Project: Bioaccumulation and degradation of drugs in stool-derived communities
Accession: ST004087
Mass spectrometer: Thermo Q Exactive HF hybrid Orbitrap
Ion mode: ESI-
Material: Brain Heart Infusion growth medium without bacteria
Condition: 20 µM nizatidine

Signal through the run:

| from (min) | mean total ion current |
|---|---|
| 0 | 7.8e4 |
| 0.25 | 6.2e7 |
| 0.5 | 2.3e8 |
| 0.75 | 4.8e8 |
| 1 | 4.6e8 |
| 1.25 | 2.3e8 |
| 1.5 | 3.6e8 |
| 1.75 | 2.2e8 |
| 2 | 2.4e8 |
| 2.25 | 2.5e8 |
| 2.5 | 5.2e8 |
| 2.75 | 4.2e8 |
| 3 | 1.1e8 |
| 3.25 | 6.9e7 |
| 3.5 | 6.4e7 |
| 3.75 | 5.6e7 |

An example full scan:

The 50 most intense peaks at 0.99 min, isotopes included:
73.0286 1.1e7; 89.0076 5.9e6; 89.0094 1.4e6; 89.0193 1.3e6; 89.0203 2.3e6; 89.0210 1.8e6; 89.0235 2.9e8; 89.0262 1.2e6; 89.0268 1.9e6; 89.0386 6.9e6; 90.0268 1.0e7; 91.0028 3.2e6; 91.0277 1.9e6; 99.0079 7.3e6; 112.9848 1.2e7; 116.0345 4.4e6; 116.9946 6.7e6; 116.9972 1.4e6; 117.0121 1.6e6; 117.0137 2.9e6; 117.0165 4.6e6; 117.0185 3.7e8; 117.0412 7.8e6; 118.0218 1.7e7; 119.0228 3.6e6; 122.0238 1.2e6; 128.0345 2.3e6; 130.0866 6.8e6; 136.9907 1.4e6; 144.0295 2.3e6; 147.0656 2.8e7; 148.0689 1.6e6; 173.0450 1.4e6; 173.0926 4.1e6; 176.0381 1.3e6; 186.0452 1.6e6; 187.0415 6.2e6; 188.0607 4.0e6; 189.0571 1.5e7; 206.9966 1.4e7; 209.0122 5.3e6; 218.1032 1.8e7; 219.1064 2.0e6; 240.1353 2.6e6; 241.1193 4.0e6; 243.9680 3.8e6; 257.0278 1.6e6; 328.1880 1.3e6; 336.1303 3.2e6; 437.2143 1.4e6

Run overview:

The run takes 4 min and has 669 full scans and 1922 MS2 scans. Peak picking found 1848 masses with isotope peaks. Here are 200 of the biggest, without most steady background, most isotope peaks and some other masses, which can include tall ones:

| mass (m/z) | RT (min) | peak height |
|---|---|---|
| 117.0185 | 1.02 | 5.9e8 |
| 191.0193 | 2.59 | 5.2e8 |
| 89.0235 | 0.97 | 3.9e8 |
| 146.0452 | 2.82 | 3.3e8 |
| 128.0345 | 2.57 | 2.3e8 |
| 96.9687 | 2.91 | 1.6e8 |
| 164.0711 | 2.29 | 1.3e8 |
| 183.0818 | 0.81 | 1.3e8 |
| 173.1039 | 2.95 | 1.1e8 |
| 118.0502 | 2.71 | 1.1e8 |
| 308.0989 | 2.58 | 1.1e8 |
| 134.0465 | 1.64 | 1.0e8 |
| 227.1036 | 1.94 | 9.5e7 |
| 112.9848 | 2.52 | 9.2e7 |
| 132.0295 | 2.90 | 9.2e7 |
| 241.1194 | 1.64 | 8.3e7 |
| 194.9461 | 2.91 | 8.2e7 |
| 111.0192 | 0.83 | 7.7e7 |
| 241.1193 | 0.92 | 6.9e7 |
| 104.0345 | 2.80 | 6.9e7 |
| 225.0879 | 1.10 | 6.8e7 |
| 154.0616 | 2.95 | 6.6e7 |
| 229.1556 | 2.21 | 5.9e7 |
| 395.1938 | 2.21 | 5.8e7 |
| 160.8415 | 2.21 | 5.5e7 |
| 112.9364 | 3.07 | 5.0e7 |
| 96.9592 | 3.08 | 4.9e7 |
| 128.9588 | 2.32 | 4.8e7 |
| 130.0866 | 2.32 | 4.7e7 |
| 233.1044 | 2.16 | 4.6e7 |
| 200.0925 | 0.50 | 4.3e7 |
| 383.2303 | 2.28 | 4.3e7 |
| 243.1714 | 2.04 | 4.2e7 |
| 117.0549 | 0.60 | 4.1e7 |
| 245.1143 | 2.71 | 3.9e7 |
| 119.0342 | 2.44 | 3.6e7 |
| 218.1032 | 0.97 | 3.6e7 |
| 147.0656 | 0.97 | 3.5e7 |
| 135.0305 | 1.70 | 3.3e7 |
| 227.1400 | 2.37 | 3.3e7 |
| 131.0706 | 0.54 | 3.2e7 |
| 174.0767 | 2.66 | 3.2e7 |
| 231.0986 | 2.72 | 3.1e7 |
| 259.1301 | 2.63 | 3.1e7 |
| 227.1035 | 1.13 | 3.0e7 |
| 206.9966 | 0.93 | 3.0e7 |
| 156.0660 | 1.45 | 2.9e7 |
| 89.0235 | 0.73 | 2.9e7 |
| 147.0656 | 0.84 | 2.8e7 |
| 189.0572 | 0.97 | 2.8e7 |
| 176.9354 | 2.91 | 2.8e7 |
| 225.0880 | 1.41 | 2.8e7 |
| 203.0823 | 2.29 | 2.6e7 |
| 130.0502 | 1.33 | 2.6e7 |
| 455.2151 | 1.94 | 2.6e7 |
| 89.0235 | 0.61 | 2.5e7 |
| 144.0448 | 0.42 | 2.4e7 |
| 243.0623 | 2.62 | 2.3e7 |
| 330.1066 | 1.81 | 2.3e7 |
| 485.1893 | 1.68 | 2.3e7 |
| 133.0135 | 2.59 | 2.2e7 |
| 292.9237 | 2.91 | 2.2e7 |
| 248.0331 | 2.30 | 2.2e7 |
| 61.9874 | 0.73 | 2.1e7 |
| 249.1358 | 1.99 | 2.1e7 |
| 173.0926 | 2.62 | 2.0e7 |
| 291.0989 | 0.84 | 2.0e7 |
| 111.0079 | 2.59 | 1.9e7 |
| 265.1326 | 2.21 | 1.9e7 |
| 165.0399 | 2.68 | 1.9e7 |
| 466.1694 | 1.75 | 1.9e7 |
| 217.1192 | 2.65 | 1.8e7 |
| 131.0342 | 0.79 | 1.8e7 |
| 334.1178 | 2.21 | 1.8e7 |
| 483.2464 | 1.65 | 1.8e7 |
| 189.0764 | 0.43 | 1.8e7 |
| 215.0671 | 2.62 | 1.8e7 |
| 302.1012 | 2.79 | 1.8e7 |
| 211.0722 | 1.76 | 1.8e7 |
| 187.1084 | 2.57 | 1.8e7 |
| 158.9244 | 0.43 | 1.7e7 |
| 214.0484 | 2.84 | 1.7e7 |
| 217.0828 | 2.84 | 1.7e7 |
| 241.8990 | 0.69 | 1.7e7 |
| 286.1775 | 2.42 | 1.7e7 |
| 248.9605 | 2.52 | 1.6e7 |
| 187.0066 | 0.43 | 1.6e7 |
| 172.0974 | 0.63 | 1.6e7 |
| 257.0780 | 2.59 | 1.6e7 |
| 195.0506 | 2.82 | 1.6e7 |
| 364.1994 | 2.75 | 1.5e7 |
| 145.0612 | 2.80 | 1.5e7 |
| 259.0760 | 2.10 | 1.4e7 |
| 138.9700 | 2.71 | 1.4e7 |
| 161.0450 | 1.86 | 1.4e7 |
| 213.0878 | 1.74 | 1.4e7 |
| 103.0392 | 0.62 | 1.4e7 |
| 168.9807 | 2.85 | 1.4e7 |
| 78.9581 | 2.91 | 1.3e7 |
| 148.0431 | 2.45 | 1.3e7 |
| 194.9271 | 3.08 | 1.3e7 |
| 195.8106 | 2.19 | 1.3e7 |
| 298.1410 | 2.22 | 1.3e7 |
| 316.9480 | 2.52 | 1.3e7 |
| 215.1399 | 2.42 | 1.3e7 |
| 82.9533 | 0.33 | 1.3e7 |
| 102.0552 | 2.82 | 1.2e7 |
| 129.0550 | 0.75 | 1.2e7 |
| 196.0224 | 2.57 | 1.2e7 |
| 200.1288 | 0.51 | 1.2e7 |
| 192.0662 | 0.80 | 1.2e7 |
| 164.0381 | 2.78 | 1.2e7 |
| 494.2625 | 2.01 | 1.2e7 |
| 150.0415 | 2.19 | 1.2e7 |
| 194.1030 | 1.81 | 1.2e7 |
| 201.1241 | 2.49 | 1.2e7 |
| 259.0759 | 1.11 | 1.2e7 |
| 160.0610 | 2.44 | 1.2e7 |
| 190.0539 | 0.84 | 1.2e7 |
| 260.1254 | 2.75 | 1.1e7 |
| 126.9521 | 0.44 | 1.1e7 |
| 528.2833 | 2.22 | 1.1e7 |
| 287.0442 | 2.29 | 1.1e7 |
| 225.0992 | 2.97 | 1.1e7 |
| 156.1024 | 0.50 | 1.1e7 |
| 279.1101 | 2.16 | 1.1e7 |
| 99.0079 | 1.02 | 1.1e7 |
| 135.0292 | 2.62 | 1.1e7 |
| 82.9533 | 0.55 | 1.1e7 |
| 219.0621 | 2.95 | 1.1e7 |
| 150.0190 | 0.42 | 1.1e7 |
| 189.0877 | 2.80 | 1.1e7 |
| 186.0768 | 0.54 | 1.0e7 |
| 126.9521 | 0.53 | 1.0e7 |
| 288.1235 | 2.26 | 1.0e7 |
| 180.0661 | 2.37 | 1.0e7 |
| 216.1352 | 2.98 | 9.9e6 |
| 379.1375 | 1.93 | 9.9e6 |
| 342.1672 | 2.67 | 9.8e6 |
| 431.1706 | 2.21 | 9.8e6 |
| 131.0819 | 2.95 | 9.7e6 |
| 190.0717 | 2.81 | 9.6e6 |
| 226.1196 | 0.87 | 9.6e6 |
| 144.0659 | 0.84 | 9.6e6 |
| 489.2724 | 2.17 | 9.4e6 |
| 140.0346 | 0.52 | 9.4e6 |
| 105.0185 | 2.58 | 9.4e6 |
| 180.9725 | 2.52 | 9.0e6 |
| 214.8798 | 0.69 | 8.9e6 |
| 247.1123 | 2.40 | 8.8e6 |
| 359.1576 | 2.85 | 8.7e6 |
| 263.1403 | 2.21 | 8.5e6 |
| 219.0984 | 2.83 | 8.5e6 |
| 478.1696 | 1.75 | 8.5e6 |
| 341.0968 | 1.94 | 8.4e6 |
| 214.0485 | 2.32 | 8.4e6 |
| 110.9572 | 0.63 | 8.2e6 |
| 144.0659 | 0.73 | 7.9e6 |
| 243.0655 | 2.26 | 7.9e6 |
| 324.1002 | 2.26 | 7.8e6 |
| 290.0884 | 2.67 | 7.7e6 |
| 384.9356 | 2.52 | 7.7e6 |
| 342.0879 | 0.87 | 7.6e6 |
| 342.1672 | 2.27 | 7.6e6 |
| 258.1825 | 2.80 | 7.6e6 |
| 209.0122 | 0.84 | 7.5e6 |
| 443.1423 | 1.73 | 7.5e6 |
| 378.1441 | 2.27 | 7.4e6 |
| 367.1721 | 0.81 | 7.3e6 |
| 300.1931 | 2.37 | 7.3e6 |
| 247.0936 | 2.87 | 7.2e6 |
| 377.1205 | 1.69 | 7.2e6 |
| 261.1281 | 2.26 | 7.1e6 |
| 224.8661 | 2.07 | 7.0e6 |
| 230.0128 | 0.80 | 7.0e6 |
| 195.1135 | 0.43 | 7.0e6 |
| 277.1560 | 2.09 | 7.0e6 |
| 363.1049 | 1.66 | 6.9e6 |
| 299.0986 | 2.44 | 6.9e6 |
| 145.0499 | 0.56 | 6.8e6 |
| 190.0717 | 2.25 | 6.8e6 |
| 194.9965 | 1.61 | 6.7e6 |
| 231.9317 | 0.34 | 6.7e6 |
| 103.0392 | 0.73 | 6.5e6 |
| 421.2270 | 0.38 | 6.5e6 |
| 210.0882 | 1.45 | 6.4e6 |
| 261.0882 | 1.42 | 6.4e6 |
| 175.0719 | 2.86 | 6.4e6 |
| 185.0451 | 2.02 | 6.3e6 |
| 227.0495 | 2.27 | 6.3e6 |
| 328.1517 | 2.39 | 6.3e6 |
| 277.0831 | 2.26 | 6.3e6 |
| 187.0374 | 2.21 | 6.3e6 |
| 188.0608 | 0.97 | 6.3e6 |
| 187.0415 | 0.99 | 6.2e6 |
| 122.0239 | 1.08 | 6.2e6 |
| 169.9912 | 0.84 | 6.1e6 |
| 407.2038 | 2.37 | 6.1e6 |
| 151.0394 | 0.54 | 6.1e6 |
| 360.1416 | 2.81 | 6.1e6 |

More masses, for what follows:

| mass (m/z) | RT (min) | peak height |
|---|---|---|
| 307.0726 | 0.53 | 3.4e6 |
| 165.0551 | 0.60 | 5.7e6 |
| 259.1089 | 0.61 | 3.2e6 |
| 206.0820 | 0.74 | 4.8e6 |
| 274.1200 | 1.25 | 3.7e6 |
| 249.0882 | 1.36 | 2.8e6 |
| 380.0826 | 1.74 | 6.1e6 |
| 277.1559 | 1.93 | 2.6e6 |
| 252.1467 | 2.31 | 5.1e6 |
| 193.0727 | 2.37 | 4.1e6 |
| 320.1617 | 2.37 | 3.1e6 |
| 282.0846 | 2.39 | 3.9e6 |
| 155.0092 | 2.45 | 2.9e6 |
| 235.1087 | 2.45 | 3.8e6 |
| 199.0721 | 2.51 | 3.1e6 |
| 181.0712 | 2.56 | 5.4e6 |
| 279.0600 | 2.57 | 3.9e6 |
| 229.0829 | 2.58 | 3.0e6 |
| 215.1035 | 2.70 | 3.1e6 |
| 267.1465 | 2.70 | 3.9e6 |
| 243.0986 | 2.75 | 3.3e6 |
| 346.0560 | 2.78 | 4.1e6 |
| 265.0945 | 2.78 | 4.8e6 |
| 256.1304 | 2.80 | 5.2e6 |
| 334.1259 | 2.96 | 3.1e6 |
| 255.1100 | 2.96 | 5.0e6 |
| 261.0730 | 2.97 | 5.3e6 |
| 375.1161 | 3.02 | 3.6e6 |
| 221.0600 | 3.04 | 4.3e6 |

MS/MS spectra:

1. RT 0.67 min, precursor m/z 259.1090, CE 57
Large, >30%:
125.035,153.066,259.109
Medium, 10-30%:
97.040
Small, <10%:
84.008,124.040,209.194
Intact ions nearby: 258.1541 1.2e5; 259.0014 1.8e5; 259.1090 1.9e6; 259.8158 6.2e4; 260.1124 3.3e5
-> cyclo(tyrosyl-prolyl), C14H16N2O3, [M-H]-, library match (level 2). SMILES OC1=NC(Cc2ccc(O)cc2)C(=O)N2CCCC12. Belongs to Carboxylic acids and derivatives.
Annotated peaks:
m/z 84.008 C3H2NO2-
m/z 97.040 C4H5N2O-
m/z 124.040 C6H6NO2-
m/z 125.035 C5H5N2O2-
m/z 153.066 C7H9N2O2- from *C1N=C(O)C2CCCN2C1=O
m/z 259.109 C14H15N2O3- precursor

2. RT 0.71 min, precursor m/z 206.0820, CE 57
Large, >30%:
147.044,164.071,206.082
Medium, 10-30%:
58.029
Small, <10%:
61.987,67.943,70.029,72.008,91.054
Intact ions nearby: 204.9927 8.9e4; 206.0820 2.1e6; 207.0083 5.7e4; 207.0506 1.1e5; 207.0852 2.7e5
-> C11H13NO3, seen as [M-H]-. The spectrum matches N-acetylphenylalanine, CC(=O)NC(Cc1ccccc1)C(=O)O (MSI level 2). Belongs to Organic acids and derivatives > Carboxylic acids and derivatives.
Annotated peaks:
m/z 58.029 C2H4NO-
m/z 70.029 C3H4NO-
m/z 72.008 C2H2NO2-
m/z 91.054 C7H7- from *Cc1ccccc1
m/z 147.044 C9H7O2- from *C(Cc1ccccc1)C(=O)O
m/z 164.071 C9H10NO2- loss of C2H2O
m/z 206.082 C11H12NO3- precursor

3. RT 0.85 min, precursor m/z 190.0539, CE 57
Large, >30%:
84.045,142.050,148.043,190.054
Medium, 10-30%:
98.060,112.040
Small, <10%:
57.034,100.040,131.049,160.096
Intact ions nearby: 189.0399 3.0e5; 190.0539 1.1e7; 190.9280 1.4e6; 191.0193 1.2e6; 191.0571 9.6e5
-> N-acetyl-dl-methionine, C7H13NO3S, [M-H]-, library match (level 2). SMILES O=C(O)C(CCSC)N=C(C)O. (Organic acids and derivatives / Carboxylic acids and derivatives).
Annotated peaks:
m/z 57.034 C3H5O-
m/z 84.045 C4H6NO-
m/z 98.060 C5H8NO- loss of C2H4O2S
m/z 100.040 C4H6NO2- loss of C3H6OS
m/z 112.040 C5H6NO2- loss of C2H6OS
m/z 142.050 C6H8NO3- loss of CH4S
m/z 148.043 C5H10NO2S- loss of C2H2O
m/z 190.054 C7H12NO3S- precursor

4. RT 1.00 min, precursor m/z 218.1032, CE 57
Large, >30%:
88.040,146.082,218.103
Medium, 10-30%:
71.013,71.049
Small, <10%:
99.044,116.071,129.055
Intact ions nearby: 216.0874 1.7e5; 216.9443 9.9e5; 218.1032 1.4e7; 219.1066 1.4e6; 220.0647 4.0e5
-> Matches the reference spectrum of pantothenic acid. Formula C9H17NO5, ion [M-H]-, structure CC(C)(CO)C(O)C(=O)NCCC(=O)O. (Organic oxygen compounds / Organooxygen compounds).
Annotated peaks:
m/z 71.013 C3H3O2-
m/z 71.049 C4H7O- from *C(C)(C)CO
m/z 88.040 C3H6NO2-
m/z 99.044 C5H7O2-
m/z 116.071 C5H10NO2-
m/z 129.055 C6H9O3- from *C(=O)C(O)C(C)(C)CO
m/z 146.082 C6H12NO3- from *NC(=O)C(O)C(C)(C)CO
m/z 218.103 C9H16NO5- precursor

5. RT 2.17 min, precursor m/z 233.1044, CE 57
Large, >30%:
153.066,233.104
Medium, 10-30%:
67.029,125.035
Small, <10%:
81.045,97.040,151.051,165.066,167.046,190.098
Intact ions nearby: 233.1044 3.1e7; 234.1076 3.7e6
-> Cyclo(his-pro), C11H14N4O2, [M-H]-, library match (level 2). SMILES c1(CC2NC(=O)C3CCCN3C2=O)cnc[nH]1. (Organic acids and derivatives / Carboxylic acids and derivatives).
Annotated peaks:
m/z 67.029 C3H3N2-
m/z 81.045 C4H5N2- from *Cc1cnc[nH]1
m/z 97.040 C4H5N2O-
m/z 125.035 C5H5N2O2-
m/z 151.051 C7H7N2O2- from *C1NC(=O)C2CCCN2C1=O
m/z 153.066 C7H9N2O2- from *C1NC(=O)C2CCCN2C1=O
m/z 165.066 C8H9N2O2- from *CC1NC(=O)C2CCCN2C1=O
m/z 190.098 C10H12N3O- loss of HNCO
m/z 233.104 C11H13N4O2- precursor

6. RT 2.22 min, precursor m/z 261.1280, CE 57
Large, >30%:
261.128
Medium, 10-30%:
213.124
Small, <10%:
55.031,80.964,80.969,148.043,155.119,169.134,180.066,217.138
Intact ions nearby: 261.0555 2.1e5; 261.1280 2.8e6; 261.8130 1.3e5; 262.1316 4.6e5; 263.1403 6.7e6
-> Tentatively Leu-met, CSCCC(NC(=O)C(N)CC(C)C)C(=O)O or a related isomer (C11H22N2O3S, [M-H]-). Likely class: Carboxylic acids and derivatives.
Possible structures for C11H22N2O3S [M-H]- (probability):
H-Ile-Met-OH, CCC(C)C(N)C(=O)NC(CCSC)C(=O)O (0.18)
Leu-met, CSCCC(NC(=O)C(N)CC(C)C)C(=O)O (0.18)
other (0.64)
Annotated peaks:
m/z 55.031 C2H3N2-
m/z 80.964 HO3S-
m/z 148.043 C5H10NO2S-
m/z 155.119 C8H15N2O-
m/z 169.134 C9H17N2O- loss of C2H4O2S
m/z 213.124 C10H17N2O3- loss of CH4S
m/z 217.138 C10H21N2OS- loss of CO2
m/z 261.128 C11H21N2O3S- precursor

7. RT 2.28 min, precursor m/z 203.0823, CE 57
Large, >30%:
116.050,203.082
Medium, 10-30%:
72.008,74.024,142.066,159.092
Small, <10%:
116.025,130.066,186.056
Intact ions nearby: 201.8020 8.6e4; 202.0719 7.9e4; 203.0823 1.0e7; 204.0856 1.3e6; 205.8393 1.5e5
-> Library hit: Tryptophan; C11H12N2O2; [M-H]-; NC(Cc1c[nH]c2ccccc12)C(=O)O. Belongs to Indoles and derivatives.
Annotated peaks:
m/z 72.008 C2H2NO2-
m/z 74.024 C2H4NO2- glycinate
m/z 116.050 C8H6N- from *c1c[nH]c2ccccc12
m/z 130.066 C9H8N- from *Cc1c[nH]c2ccccc12
m/z 142.066 C10H8N- loss of CH3NO2
m/z 159.092 C10H11N2- loss of CO2
m/z 186.056 C11H8NO2- loss of NH3
m/z 203.082 C11H11N2O2- precursor

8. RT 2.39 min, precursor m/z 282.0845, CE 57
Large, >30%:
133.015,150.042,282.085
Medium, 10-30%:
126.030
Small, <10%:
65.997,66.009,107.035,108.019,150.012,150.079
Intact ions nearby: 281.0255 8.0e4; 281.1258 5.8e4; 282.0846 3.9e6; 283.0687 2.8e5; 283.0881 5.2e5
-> [M-H]- of Guanosine (C10H13N5O5); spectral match. [nH]1c(N)nc(=O)c2ncn(C3OC(CO)C(O)C3O)c12. (Nucleosides, nucleotides, and analogues > Purine nucleosides).
Annotated peaks:
m/z 108.019 C4H2N3O-
m/z 126.030 C4H4N3O2-
m/z 150.042 C5H4N5O- from *n1cnc2c(=O)nc(N)[nH]c21
m/z 282.085 C10H12N5O5- precursor

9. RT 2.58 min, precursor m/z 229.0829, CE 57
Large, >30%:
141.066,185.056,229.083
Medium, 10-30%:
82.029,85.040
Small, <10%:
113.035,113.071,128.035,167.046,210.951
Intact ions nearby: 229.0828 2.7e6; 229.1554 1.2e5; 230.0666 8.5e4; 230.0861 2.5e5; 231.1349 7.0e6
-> Likely CC(O)C(NC(=O)C1CCC(=O)N1)C(=O)O or a close isomer (C9H14N2O5, [M-H]-). Likely class: Carboxylic acids and derivatives.
Annotated peaks:
m/z 82.029 C4H4NO-
m/z 85.040 C3H5N2O-
m/z 113.035 C4H5N2O2-
m/z 113.071 C5H9N2O-
m/z 128.035 C5H6NO3-
m/z 141.066 C6H9N2O2- loss of C3H4O3
m/z 167.046 C7H7N2O3- loss of C2H6O2
m/z 185.056 C7H9N2O4- loss of C2H4O
m/z 229.083 C9H13N2O5- precursor

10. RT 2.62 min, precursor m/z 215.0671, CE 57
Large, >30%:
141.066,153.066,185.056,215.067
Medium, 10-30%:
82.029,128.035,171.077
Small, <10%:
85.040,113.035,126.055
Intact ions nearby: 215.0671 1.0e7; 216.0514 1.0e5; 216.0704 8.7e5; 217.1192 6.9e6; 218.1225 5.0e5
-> Likely O=C1CCC(C(=O)NC(CO)C(=O)O)N1 or a close isomer (C8H12N2O5, [M-H]-). Likely class: Carboxylic acids and derivatives.
Annotated peaks:
m/z 82.029 C4H4NO-
m/z 85.040 C3H5N2O-
m/z 113.035 C4H5N2O2-
m/z 128.035 C5H6NO3- loss of C3H5NO2
m/z 141.066 C6H9N2O2- loss of C2H2O3
m/z 153.066 C7H9N2O2- loss of CH2O3
m/z 171.077 C7H11N2O3- loss of CO2
m/z 185.056 C7H9N2O4- loss of CH2O
m/z 215.067 C8H11N2O5- precursor

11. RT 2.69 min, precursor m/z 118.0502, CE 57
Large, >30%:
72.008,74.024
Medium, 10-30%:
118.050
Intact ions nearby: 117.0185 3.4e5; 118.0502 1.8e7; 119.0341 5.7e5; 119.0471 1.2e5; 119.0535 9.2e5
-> Best structure, with high confidence: threonine, CC(O)C(N)C(=O)O (C4H9NO3, [M-H]-). Likely class: Carboxylic acids and derivatives.
Possible structures for C4H9NO3 [M-H]- (probability):
threonine, CC(O)C(N)C(=O)O (0.93)
other (0.07)
Annotated peaks:
m/z 72.008 C2H2NO2- loss of C2H6O
m/z 74.024 C2H4NO2- glycinate
m/z 118.050 C4H8NO3- precursor

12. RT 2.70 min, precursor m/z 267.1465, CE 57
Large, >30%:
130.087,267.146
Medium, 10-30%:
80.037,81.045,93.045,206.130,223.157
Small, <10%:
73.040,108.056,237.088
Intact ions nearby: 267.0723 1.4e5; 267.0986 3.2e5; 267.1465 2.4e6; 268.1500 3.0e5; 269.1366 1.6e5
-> Tentatively Histidinyl-Leucine, CC(C)CC(NC(=O)C(N)Cc1c[nH]cn1)C(=O)O or a related isomer (C12H20N4O3, [M-H]-). Likely class: Carboxylic acids and derivatives.
Possible structures for C12H20N4O3 [M-H]- (probability):
Histidinyl-Leucine, CC(C)CC(NC(=O)C(N)Cc1c[nH]cn1)C(=O)O (0.26)
Histidinyl-Isoleucine, CCC(C)C(NC(=O)C(N)Cc1c[nH]cn1)C(=O)O (0.16)
other (0.58)
Annotated peaks:
m/z 73.040 C2H5N2O-
m/z 81.045 C4H5N2-
m/z 93.045 C5H5N2-
m/z 108.056 C5H6N3-
m/z 130.087 C6H12NO2-
m/z 206.130 C11H16N3O- loss of CH3NO2
m/z 223.157 C11H19N4O- loss of CO2
m/z 267.146 C12H19N4O3- precursor

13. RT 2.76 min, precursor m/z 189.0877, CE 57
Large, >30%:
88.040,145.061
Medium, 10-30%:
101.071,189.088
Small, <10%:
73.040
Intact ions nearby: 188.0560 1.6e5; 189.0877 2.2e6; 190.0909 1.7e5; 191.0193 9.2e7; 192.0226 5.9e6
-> Tentatively H-thr-ala-oh, CC(NC(=O)C(N)C(C)O)C(=O)O or a related isomer (C7H14N2O4, [M-H]-). Likely class: Carboxylic acids and derivatives.
Annotated peaks:
m/z 73.040 C2H5N2O-
m/z 88.040 C3H6NO2-
m/z 101.071 C4H9N2O- loss of C3H4O3
m/z 145.061 C5H9N2O3- loss of C2H4O
m/z 189.088 C7H13N2O4- precursor

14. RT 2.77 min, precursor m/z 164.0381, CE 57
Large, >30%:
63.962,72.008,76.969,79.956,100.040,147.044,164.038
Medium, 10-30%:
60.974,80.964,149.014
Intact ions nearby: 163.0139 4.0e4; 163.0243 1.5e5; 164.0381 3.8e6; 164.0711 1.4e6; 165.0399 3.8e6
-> Putatively Methionine sulfoxide (C5H11NO3S, [M-H]-): CS(=O)CCC(N)C(=O)O. Class: Carboxylic acids and derivatives.
Annotated peaks:
m/z 60.974 CHOS-
m/z 72.008 C2H2NO2- loss of C3H8OS
m/z 76.969 CHO2S- loss of C4H9NO
m/z 80.964 HO3S- loss of C5H9N
m/z 100.040 C4H6NO2- from *CCC(N)C(=O)O
m/z 164.038 C5H10NO3S- precursor

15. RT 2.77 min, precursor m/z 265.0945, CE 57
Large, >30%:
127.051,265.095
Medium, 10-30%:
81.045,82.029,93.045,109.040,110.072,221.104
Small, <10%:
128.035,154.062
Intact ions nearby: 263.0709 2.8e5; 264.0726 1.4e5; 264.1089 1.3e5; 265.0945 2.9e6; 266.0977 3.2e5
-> Likely O=C1CCC(C(=O)NC(Cc2cnc[nH]2)C(=O)O)N1 or a close isomer (C11H14N4O4, [M-H]-). Likely class: Carboxylic acids and derivatives.
Annotated peaks:
m/z 81.045 C4H5N2-
m/z 82.029 C4H4NO-
m/z 93.045 C5H5N2-
m/z 109.040 C5H5N2O-
m/z 110.072 C5H8N3-
m/z 127.051 C5H7N2O2-
m/z 128.035 C5H6NO3-
m/z 154.062 C6H8N3O2-
m/z 221.104 C10H13N4O2- loss of CO2
m/z 265.095 C11H13N4O4- precursor

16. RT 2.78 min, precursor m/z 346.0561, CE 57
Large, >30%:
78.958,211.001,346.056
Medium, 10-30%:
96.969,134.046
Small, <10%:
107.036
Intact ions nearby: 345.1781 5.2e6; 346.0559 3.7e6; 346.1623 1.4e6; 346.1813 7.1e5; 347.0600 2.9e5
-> [M-H]- of 3'-AMP (C10H14N5O7P); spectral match. Nc1ncnc2c1ncn2C1OC(CO)C(OP(=O)(O)O)C1O. Compound class: Ribonucleoside 3'-phosphates.
Annotated peaks:
m/z 78.958 O3P- metaphosphate
m/z 96.969 H2O4P- dihydrogen phosphate
m/z 346.056 C10H13N5O7P- precursor

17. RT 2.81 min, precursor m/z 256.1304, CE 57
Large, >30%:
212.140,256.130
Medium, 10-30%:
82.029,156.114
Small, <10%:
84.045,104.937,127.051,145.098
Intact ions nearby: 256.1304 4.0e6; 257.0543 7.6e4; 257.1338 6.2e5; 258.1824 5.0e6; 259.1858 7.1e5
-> Likely PyroGlu-Lys, NCCCCC(NC(=O)C1CCC(=O)N1)C(=O)O or a close isomer (C11H19N3O4, [M-H]-). Likely class: Carboxylic acids and derivatives.
Annotated peaks:
m/z 82.029 C4H4NO-
m/z 84.045 C4H6NO-
m/z 127.051 C5H7N2O2-
m/z 145.098 C6H13N2O2-
m/z 156.114 C7H14N3O-
m/z 212.140 C10H18N3O2- loss of CO2
m/z 256.130 C11H18N3O4- precursor

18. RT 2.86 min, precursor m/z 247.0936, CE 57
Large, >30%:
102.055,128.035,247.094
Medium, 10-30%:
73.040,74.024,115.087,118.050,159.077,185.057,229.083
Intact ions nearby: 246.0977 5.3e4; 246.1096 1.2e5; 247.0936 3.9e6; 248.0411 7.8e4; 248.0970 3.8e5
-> Tentatively Thr-Glu, CC(O)C(N)C(=O)NC(CCC(=O)O)C(=O)O or a related isomer (C9H16N2O6, [M-H]-). Likely class: Carboxylic acids and derivatives.
Annotated peaks:
m/z 73.040 C2H5N2O-
m/z 74.024 C2H4NO2-
m/z 102.055 C4H8NO2-
m/z 115.087 C5H11N2O-
m/z 118.050 C4H8NO3-
m/z 128.035 C5H6NO3-
m/z 159.077 C6H11N2O3- loss of C3H4O3
m/z 185.057 C7H9N2O4- loss of C2H6O2
m/z 229.083 C9H13N2O5- loss of H2O
m/z 247.094 C9H15N2O6- precursor

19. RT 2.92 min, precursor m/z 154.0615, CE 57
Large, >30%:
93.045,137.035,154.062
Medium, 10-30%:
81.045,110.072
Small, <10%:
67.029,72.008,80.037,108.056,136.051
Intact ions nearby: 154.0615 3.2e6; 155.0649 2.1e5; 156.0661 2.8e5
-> Neutral formula C6H9N3O2 ([M-H]-); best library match histidine, SMILES [nH]1cncc1CC(N)C(=O)O. Class: Organic acids and derivatives / Carboxylic acids and derivatives.
Annotated peaks:
m/z 67.029 C3H3N2- loss of C3H5NO2
m/z 72.008 C2H2NO2- loss of C4H6N2
m/z 81.045 C4H5N2- from *Cc1cnc[nH]1
m/z 93.045 C5H5N2- loss of CH3NO2
m/z 108.056 C5H6N3- loss of CH2O2
m/z 110.072 C5H8N3- loss of CO2
m/z 136.051 C6H6N3O- loss of H2O
m/z 137.035 C6H5N2O2- loss of NH3
m/z 154.062 C6H8N3O2- precursor

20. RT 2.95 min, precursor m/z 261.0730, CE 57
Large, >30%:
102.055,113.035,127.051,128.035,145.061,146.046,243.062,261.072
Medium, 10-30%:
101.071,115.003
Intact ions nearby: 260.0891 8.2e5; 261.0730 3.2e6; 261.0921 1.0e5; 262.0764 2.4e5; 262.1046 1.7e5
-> C9H14N2O7, [M-H]-: Asp-Glu or an isomer (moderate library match). NC(CC(=O)O)C(=O)NC(CCC(=O)O)C(=O)O. Class: Organic acids and derivatives / Carboxylic acids and derivatives.
Annotated peaks:
m/z 102.055 C4H8NO2-
m/z 113.035 C4H5N2O2-
m/z 128.035 C5H6NO3-
m/z 146.046 C5H8NO4-
m/z 243.062 C9H11N2O6- loss of H2O
m/z 261.072 C9H13N2O7- precursor

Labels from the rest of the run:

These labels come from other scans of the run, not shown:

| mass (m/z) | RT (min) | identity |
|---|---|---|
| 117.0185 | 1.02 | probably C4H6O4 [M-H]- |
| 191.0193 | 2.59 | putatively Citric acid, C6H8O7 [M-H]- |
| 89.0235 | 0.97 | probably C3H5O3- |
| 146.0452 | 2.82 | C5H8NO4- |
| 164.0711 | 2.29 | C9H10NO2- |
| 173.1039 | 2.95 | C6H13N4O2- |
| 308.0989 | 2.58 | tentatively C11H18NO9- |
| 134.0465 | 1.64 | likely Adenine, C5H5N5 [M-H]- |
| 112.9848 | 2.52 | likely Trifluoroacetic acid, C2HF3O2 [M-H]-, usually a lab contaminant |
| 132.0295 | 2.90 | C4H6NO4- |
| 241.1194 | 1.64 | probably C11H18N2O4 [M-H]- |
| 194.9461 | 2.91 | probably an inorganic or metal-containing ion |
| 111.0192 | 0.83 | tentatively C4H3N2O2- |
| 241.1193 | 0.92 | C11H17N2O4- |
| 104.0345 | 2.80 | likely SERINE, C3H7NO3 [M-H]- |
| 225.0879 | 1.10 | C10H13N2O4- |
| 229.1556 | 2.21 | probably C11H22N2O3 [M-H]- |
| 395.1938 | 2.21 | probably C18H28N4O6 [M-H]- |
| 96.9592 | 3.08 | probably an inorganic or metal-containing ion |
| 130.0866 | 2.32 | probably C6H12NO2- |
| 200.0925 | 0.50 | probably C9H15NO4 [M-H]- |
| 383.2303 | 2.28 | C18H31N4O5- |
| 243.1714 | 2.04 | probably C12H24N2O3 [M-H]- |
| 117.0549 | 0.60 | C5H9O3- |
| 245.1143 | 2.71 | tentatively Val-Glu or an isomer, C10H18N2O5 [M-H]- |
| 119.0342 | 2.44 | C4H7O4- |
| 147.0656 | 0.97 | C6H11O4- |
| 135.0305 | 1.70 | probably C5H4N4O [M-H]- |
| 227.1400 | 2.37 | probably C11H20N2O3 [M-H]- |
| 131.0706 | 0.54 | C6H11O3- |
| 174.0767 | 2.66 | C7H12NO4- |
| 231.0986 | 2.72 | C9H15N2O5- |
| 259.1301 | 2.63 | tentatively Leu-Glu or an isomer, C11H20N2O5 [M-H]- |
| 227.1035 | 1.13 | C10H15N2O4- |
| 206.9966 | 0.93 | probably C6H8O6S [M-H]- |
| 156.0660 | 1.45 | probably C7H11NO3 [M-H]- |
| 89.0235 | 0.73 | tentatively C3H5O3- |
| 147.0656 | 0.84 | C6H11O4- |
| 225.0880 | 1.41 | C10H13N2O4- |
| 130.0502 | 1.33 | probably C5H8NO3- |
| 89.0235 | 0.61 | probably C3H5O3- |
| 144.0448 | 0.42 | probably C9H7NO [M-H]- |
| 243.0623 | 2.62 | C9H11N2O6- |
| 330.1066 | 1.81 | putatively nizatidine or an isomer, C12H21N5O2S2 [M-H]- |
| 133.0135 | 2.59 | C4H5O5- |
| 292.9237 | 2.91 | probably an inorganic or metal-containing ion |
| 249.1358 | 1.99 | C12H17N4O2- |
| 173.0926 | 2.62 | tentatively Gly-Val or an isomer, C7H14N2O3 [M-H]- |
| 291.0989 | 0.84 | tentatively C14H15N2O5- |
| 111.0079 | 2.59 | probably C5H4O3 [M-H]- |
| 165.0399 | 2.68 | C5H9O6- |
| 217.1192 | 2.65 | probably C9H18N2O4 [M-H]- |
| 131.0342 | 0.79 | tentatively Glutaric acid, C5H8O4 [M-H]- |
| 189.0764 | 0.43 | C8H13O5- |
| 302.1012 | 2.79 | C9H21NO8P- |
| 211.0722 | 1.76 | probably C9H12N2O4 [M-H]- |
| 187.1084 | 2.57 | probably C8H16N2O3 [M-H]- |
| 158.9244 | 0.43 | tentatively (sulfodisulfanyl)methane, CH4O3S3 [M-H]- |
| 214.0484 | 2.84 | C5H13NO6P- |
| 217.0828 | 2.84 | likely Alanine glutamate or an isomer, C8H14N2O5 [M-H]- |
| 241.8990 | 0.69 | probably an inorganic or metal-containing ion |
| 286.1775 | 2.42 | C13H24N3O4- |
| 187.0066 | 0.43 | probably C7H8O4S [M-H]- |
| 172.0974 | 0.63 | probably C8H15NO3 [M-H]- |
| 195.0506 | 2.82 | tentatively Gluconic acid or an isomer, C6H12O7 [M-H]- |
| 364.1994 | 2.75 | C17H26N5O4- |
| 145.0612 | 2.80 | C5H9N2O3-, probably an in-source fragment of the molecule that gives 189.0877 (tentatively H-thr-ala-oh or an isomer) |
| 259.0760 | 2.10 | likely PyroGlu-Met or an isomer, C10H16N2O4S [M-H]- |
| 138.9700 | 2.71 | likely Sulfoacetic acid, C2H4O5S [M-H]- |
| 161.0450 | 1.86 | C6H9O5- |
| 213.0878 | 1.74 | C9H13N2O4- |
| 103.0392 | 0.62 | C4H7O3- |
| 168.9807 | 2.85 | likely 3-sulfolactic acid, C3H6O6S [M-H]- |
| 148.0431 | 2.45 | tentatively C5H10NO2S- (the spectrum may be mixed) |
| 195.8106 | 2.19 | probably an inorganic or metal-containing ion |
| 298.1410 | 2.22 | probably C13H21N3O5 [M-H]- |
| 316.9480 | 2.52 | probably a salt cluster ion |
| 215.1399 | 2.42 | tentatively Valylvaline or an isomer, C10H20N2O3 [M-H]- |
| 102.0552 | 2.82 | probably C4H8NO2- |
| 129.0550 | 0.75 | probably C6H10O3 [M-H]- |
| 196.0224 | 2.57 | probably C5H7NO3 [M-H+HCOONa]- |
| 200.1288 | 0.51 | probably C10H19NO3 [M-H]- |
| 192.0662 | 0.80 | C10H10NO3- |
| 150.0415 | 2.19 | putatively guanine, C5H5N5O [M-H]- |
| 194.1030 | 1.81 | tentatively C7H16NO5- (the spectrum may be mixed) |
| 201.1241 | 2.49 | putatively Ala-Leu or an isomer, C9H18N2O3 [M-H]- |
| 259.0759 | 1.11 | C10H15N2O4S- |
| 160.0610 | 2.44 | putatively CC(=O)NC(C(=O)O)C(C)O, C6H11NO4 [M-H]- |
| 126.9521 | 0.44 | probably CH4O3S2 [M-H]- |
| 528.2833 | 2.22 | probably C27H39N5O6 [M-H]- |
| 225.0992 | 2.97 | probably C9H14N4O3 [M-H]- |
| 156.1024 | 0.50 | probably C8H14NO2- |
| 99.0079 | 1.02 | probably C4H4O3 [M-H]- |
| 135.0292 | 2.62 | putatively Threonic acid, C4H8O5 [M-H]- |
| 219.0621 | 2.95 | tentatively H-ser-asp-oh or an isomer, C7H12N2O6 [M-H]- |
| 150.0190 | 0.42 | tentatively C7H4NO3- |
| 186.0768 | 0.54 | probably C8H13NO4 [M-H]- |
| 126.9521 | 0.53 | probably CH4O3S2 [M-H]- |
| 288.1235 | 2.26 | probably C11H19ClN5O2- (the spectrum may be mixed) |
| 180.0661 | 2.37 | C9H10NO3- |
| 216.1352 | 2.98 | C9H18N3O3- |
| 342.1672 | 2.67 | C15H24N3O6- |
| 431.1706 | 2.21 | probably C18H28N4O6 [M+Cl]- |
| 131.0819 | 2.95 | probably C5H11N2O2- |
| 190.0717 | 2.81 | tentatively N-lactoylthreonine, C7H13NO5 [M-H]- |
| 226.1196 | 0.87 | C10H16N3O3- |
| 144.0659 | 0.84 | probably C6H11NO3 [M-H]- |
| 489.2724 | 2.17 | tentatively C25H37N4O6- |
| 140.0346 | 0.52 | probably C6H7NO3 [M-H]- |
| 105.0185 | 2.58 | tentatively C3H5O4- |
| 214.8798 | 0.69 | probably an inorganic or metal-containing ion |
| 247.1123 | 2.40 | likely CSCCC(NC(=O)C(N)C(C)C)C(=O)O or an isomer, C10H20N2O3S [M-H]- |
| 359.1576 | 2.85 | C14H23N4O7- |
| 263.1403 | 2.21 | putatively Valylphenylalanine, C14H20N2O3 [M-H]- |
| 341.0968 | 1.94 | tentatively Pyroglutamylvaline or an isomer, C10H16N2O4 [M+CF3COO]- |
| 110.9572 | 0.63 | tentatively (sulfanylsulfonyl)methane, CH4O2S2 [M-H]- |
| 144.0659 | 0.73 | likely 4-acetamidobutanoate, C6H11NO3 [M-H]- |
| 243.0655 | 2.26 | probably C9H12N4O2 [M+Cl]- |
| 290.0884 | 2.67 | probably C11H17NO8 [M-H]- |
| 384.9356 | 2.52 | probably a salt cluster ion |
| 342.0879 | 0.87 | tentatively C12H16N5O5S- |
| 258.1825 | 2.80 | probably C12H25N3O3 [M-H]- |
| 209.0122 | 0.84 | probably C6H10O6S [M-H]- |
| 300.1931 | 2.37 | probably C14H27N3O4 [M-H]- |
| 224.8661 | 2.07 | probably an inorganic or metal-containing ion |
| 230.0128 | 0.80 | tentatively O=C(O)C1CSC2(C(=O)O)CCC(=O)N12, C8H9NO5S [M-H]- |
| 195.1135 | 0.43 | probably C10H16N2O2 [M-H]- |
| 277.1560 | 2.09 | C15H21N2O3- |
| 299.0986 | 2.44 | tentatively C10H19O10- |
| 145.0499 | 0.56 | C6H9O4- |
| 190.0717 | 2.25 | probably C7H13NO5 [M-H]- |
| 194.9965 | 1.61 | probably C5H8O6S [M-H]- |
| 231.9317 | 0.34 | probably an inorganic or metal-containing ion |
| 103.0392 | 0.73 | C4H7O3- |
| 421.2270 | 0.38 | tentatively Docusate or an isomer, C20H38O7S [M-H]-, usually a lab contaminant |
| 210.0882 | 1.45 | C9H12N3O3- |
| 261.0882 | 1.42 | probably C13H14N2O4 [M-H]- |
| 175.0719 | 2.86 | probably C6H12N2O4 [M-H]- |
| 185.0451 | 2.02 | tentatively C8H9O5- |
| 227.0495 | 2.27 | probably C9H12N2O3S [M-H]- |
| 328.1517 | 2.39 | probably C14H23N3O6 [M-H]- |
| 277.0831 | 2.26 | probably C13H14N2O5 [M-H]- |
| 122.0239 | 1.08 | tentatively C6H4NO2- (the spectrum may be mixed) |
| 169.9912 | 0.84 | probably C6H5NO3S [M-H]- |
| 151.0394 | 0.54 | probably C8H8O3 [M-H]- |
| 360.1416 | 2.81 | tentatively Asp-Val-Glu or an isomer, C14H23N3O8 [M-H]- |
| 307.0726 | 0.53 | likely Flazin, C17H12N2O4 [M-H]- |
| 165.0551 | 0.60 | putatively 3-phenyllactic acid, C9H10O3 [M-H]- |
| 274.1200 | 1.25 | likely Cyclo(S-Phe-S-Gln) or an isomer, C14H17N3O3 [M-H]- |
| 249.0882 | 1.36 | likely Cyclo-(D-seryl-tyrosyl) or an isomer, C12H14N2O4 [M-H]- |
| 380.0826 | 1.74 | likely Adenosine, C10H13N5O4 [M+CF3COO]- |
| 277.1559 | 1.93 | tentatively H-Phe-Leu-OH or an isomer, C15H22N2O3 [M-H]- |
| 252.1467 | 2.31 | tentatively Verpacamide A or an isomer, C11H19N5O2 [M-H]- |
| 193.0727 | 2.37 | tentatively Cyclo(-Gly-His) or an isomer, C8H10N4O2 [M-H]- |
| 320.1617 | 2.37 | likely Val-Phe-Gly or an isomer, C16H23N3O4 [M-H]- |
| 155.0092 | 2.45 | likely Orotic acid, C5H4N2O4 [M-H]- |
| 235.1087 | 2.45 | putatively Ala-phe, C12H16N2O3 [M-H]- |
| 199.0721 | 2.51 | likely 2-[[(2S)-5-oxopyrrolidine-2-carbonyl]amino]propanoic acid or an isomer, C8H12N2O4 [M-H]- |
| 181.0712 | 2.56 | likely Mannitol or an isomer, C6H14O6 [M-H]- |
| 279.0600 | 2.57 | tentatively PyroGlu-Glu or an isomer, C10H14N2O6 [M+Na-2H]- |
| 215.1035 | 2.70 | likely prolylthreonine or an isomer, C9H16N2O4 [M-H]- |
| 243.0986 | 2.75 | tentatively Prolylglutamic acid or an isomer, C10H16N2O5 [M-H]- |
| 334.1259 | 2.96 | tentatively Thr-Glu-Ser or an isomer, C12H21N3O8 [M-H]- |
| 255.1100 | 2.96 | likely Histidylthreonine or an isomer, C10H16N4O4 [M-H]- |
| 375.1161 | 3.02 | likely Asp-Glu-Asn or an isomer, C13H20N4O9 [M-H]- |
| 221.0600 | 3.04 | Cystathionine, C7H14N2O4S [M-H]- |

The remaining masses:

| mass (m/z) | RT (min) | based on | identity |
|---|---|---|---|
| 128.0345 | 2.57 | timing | probably [M-H]- of the molecule that gives 196.0224 (C5H7NO3) |
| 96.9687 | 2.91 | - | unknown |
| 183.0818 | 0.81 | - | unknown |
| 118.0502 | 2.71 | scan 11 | threonine, C4H9NO3 [M-H]- |
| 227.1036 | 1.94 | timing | probably [M-H]- of the molecule that gives 341.0968 (tentatively Pyroglutamylvaline or an isomer) |
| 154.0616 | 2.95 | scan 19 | putatively histidine, C6H9N3O2 [M-H]- |
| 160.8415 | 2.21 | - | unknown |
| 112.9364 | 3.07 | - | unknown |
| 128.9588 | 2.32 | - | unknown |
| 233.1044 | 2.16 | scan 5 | putatively Cyclo(his-pro), C11H14N4O2 [M-H]- |
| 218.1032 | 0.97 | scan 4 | putatively pantothenic acid, C9H17NO5 [M-H]- |
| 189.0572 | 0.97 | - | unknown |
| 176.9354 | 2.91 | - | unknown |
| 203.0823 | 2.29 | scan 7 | putatively Tryptophan, C11H12N2O2 [M-H]- |
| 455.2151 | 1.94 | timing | probably [2M-H]- of the molecule that gives 341.0968 (tentatively Pyroglutamylvaline or an isomer) |
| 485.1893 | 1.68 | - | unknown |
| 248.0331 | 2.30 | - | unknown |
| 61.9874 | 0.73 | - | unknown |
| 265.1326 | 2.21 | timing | probably [M+Cl]- of the molecule that gives 229.1556 (C11H22N2O3) |
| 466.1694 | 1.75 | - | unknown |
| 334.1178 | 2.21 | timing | probably [M+Cl]- of the molecule that gives 298.1410 (C13H21N3O5) |
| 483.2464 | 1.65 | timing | probably [2M-H]- of the molecule that gives 241.1194 (C11H18N2O4) |
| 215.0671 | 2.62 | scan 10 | likely O=C1CCC(C(=O)NC(CO)C(=O)O)N1 or an isomer, C8H12N2O5 [M-H]- |
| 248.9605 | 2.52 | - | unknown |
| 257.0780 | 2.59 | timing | probably [M-H]- of the molecule that gives 279.0600 (tentatively PyroGlu-Glu or an isomer) |
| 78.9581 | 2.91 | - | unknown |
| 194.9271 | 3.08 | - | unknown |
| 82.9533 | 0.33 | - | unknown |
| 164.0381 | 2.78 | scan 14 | putatively Methionine sulfoxide, C5H11NO3S [M-H]- |
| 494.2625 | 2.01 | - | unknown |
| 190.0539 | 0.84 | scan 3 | putatively N-acetyl-dl-methionine, C7H13NO3S [M-H]- |
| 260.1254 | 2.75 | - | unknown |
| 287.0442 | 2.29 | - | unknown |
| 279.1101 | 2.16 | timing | probably [M+HCOO]- of the molecule that gives 233.1044 (putatively Cyclo(his-pro)) |
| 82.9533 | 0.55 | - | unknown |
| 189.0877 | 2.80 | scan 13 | tentatively H-thr-ala-oh or an isomer, C7H14N2O4 [M-H]- |
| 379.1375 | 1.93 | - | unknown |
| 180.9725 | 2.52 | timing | probably [M-H+HCOONa]- of the molecule that gives 112.9848 (likely Trifluoroacetic acid), usually a lab contaminant |
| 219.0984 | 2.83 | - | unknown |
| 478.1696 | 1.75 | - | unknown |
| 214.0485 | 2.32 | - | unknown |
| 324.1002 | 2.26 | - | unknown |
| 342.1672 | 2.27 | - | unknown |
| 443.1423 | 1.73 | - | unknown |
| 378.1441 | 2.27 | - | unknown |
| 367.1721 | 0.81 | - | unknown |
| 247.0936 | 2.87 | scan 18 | tentatively Thr-Glu or an isomer, C9H16N2O6 [M-H]- |
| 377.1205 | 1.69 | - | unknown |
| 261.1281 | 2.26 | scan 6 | tentatively Leu-met or an isomer, C11H22N2O3S [M-H]- |
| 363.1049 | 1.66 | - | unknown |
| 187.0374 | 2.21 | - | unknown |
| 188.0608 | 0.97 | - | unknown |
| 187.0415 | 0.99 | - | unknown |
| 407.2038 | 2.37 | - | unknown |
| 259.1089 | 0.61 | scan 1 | putatively cyclo(tyrosyl-prolyl), C14H16N2O3 [M-H]- |
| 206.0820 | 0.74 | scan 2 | putatively N-acetylphenylalanine, C11H13NO3 [M-H]- |
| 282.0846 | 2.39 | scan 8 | putatively Guanosine, C10H13N5O5 [M-H]- |
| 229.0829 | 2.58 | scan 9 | likely CC(O)C(NC(=O)C1CCC(=O)N1)C(=O)O or an isomer, C9H14N2O5 [M-H]- |
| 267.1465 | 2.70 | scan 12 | tentatively Histidinyl-Leucine or an isomer, C12H20N4O3 [M-H]- |
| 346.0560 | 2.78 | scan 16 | putatively 3'-AMP, C10H14N5O7P [M-H]- |
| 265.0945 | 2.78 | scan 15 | likely O=C1CCC(C(=O)NC(Cc2cnc[nH]2)C(=O)O)N1 or an isomer, C11H14N4O4 [M-H]- |
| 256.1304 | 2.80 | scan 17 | likely PyroGlu-Lys or an isomer, C11H19N3O4 [M-H]- |
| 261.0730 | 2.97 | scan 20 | tentatively Asp-Glu or an isomer, C9H14N2O7 [M-H]- |

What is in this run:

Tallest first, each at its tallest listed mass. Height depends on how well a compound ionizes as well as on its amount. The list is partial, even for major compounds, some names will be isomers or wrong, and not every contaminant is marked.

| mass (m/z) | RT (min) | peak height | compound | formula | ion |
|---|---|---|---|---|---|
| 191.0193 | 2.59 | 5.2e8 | putatively Citric acid | C6H8O7 | [M-H]- |
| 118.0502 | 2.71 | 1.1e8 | threonine | C4H9NO3 | [M-H]- |
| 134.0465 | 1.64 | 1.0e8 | likely Adenine | C5H5N5 | [M-H]- |
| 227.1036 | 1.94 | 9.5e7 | tentatively Pyroglutamylvaline or an isomer | C10H16N2O4 | probably [M-H]- |
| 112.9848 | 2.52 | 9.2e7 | likely Trifluoroacetic acid, usually a lab contaminant | C2HF3O2 | [M-H]- |
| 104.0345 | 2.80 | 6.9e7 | likely SERINE | C3H7NO3 | [M-H]- |
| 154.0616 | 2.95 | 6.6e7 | putatively histidine | C6H9N3O2 | [M-H]- |
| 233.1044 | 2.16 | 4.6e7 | putatively Cyclo(his-pro) | C11H14N4O2 | [M-H]- |
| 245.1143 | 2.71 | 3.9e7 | tentatively Val-Glu or an isomer | C10H18N2O5 | [M-H]- |
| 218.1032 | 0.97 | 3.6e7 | putatively pantothenic acid | C9H17NO5 | [M-H]- |
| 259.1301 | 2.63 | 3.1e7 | tentatively Leu-Glu or an isomer | C11H20N2O5 | [M-H]- |
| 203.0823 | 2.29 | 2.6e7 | putatively Tryptophan | C11H12N2O2 | [M-H]- |
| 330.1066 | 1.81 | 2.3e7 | putatively nizatidine or an isomer | C12H21N5O2S2 | [M-H]- |
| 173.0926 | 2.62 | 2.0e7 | tentatively Gly-Val or an isomer | C7H14N2O3 | [M-H]- |
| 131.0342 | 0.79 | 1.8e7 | tentatively Glutaric acid | C5H8O4 | [M-H]- |
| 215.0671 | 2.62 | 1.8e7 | likely O=C1CCC(C(=O)NC(CO)C(=O)O)N1 or an isomer | C8H12N2O5 | [M-H]- |
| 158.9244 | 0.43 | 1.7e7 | tentatively (sulfodisulfanyl)methane | CH4O3S3 | [M-H]- |
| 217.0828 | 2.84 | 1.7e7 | likely Alanine glutamate or an isomer | C8H14N2O5 | [M-H]- |
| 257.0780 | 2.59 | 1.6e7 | tentatively PyroGlu-Glu or an isomer | C10H14N2O6 | probably [M-H]- |
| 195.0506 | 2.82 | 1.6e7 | tentatively Gluconic acid or an isomer | C6H12O7 | [M-H]- |
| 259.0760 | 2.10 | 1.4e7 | likely PyroGlu-Met or an isomer | C10H16N2O4S | [M-H]- |
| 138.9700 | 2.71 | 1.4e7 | likely Sulfoacetic acid | C2H4O5S | [M-H]- |
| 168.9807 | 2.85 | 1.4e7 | likely 3-sulfolactic acid | C3H6O6S | [M-H]- |
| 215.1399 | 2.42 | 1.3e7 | tentatively Valylvaline or an isomer | C10H20N2O3 | [M-H]- |
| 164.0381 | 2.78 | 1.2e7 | putatively Methionine sulfoxide | C5H11NO3S | [M-H]- |
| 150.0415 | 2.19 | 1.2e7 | putatively guanine | C5H5N5O | [M-H]- |
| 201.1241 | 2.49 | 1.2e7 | putatively Ala-Leu or an isomer | C9H18N2O3 | [M-H]- |
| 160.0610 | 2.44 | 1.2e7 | putatively CC(=O)NC(C(=O)O)C(C)O | C6H11NO4 | [M-H]- |
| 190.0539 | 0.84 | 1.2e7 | putatively N-acetyl-dl-methionine | C7H13NO3S | [M-H]- |
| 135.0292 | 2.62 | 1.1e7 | putatively Threonic acid | C4H8O5 | [M-H]- |
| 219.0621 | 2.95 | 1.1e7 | tentatively H-ser-asp-oh or an isomer | C7H12N2O6 | [M-H]- |
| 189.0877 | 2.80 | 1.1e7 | tentatively H-thr-ala-oh or an isomer | C7H14N2O4 | [M-H]- |
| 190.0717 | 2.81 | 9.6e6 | tentatively N-lactoylthreonine | C7H13NO5 | [M-H]- |
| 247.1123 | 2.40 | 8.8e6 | likely CSCCC(NC(=O)C(N)C(C)C)C(=O)O or an isomer | C10H20N2O3S | [M-H]- |
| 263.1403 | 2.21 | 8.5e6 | putatively Valylphenylalanine | C14H20N2O3 | [M-H]- |
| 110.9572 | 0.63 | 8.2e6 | tentatively (sulfanylsulfonyl)methane | CH4O2S2 | [M-H]- |
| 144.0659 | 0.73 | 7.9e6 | likely 4-acetamidobutanoate | C6H11NO3 | [M-H]- |
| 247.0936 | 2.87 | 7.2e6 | tentatively Thr-Glu or an isomer | C9H16N2O6 | [M-H]- |
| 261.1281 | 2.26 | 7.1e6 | tentatively Leu-met or an isomer | C11H22N2O3S | [M-H]- |
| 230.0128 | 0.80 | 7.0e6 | tentatively O=C(O)C1CSC2(C(=O)O)CCC(=O)N12 | C8H9NO5S | [M-H]- |
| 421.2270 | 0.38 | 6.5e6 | tentatively Docusate or an isomer, usually a lab contaminant | C20H38O7S | [M-H]- |
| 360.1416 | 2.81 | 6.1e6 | tentatively Asp-Val-Glu or an isomer | C14H23N3O8 | [M-H]- |
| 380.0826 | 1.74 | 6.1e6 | likely Adenosine | C10H13N5O4 | [M+CF3COO]- |
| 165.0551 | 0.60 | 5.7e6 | putatively 3-phenyllactic acid | C9H10O3 | [M-H]- |
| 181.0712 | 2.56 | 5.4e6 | likely Mannitol or an isomer | C6H14O6 | [M-H]- |
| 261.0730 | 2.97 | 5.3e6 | tentatively Asp-Glu or an isomer | C9H14N2O7 | [M-H]- |
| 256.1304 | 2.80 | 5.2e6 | likely PyroGlu-Lys or an isomer | C11H19N3O4 | [M-H]- |
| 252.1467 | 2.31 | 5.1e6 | tentatively Verpacamide A or an isomer | C11H19N5O2 | [M-H]- |
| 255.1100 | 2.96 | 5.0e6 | likely Histidylthreonine or an isomer | C10H16N4O4 | [M-H]- |
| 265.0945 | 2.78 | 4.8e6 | likely O=C1CCC(C(=O)NC(Cc2cnc[nH]2)C(=O)O)N1 or an isomer | C11H14N4O4 | [M-H]- |
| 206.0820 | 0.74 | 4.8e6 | putatively N-acetylphenylalanine | C11H13NO3 | [M-H]- |
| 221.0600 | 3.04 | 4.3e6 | Cystathionine | C7H14N2O4S | [M-H]- |
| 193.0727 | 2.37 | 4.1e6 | tentatively Cyclo(-Gly-His) or an isomer | C8H10N4O2 | [M-H]- |
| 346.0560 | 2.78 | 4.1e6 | putatively 3'-AMP | C10H14N5O7P | [M-H]- |
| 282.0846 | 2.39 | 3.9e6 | putatively Guanosine | C10H13N5O5 | [M-H]- |
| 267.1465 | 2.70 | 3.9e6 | tentatively Histidinyl-Leucine or an isomer | C12H20N4O3 | [M-H]- |
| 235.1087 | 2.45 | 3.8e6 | putatively Ala-phe | C12H16N2O3 | [M-H]- |
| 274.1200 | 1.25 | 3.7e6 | likely Cyclo(S-Phe-S-Gln) or an isomer | C14H17N3O3 | [M-H]- |
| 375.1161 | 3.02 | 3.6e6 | likely Asp-Glu-Asn or an isomer | C13H20N4O9 | [M-H]- |
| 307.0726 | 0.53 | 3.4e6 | likely Flazin | C17H12N2O4 | [M-H]- |
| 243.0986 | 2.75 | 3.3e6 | tentatively Prolylglutamic acid or an isomer | C10H16N2O5 | [M-H]- |
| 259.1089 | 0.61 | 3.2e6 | putatively cyclo(tyrosyl-prolyl) | C14H16N2O3 | [M-H]- |
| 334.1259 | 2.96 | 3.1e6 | tentatively Thr-Glu-Ser or an isomer | C12H21N3O8 | [M-H]- |
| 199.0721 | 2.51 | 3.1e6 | likely 2-[[(2S)-5-oxopyrrolidine-2-carbonyl]amino]propanoic acid or an isomer | C8H12N2O4 | [M-H]- |
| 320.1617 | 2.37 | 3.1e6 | likely Val-Phe-Gly or an isomer | C16H23N3O4 | [M-H]- |
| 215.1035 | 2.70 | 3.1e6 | likely prolylthreonine or an isomer | C9H16N2O4 | [M-H]- |
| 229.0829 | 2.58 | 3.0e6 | likely CC(O)C(NC(=O)C1CCC(=O)N1)C(=O)O or an isomer | C9H14N2O5 | [M-H]- |
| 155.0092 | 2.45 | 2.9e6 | likely Orotic acid | C5H4N2O4 | [M-H]- |
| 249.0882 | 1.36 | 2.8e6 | likely Cyclo-(D-seryl-tyrosyl) or an isomer | C12H14N2O4 | [M-H]- |
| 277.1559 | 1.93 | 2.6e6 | tentatively H-Phe-Leu-OH or an isomer | C15H22N2O3 | [M-H]- |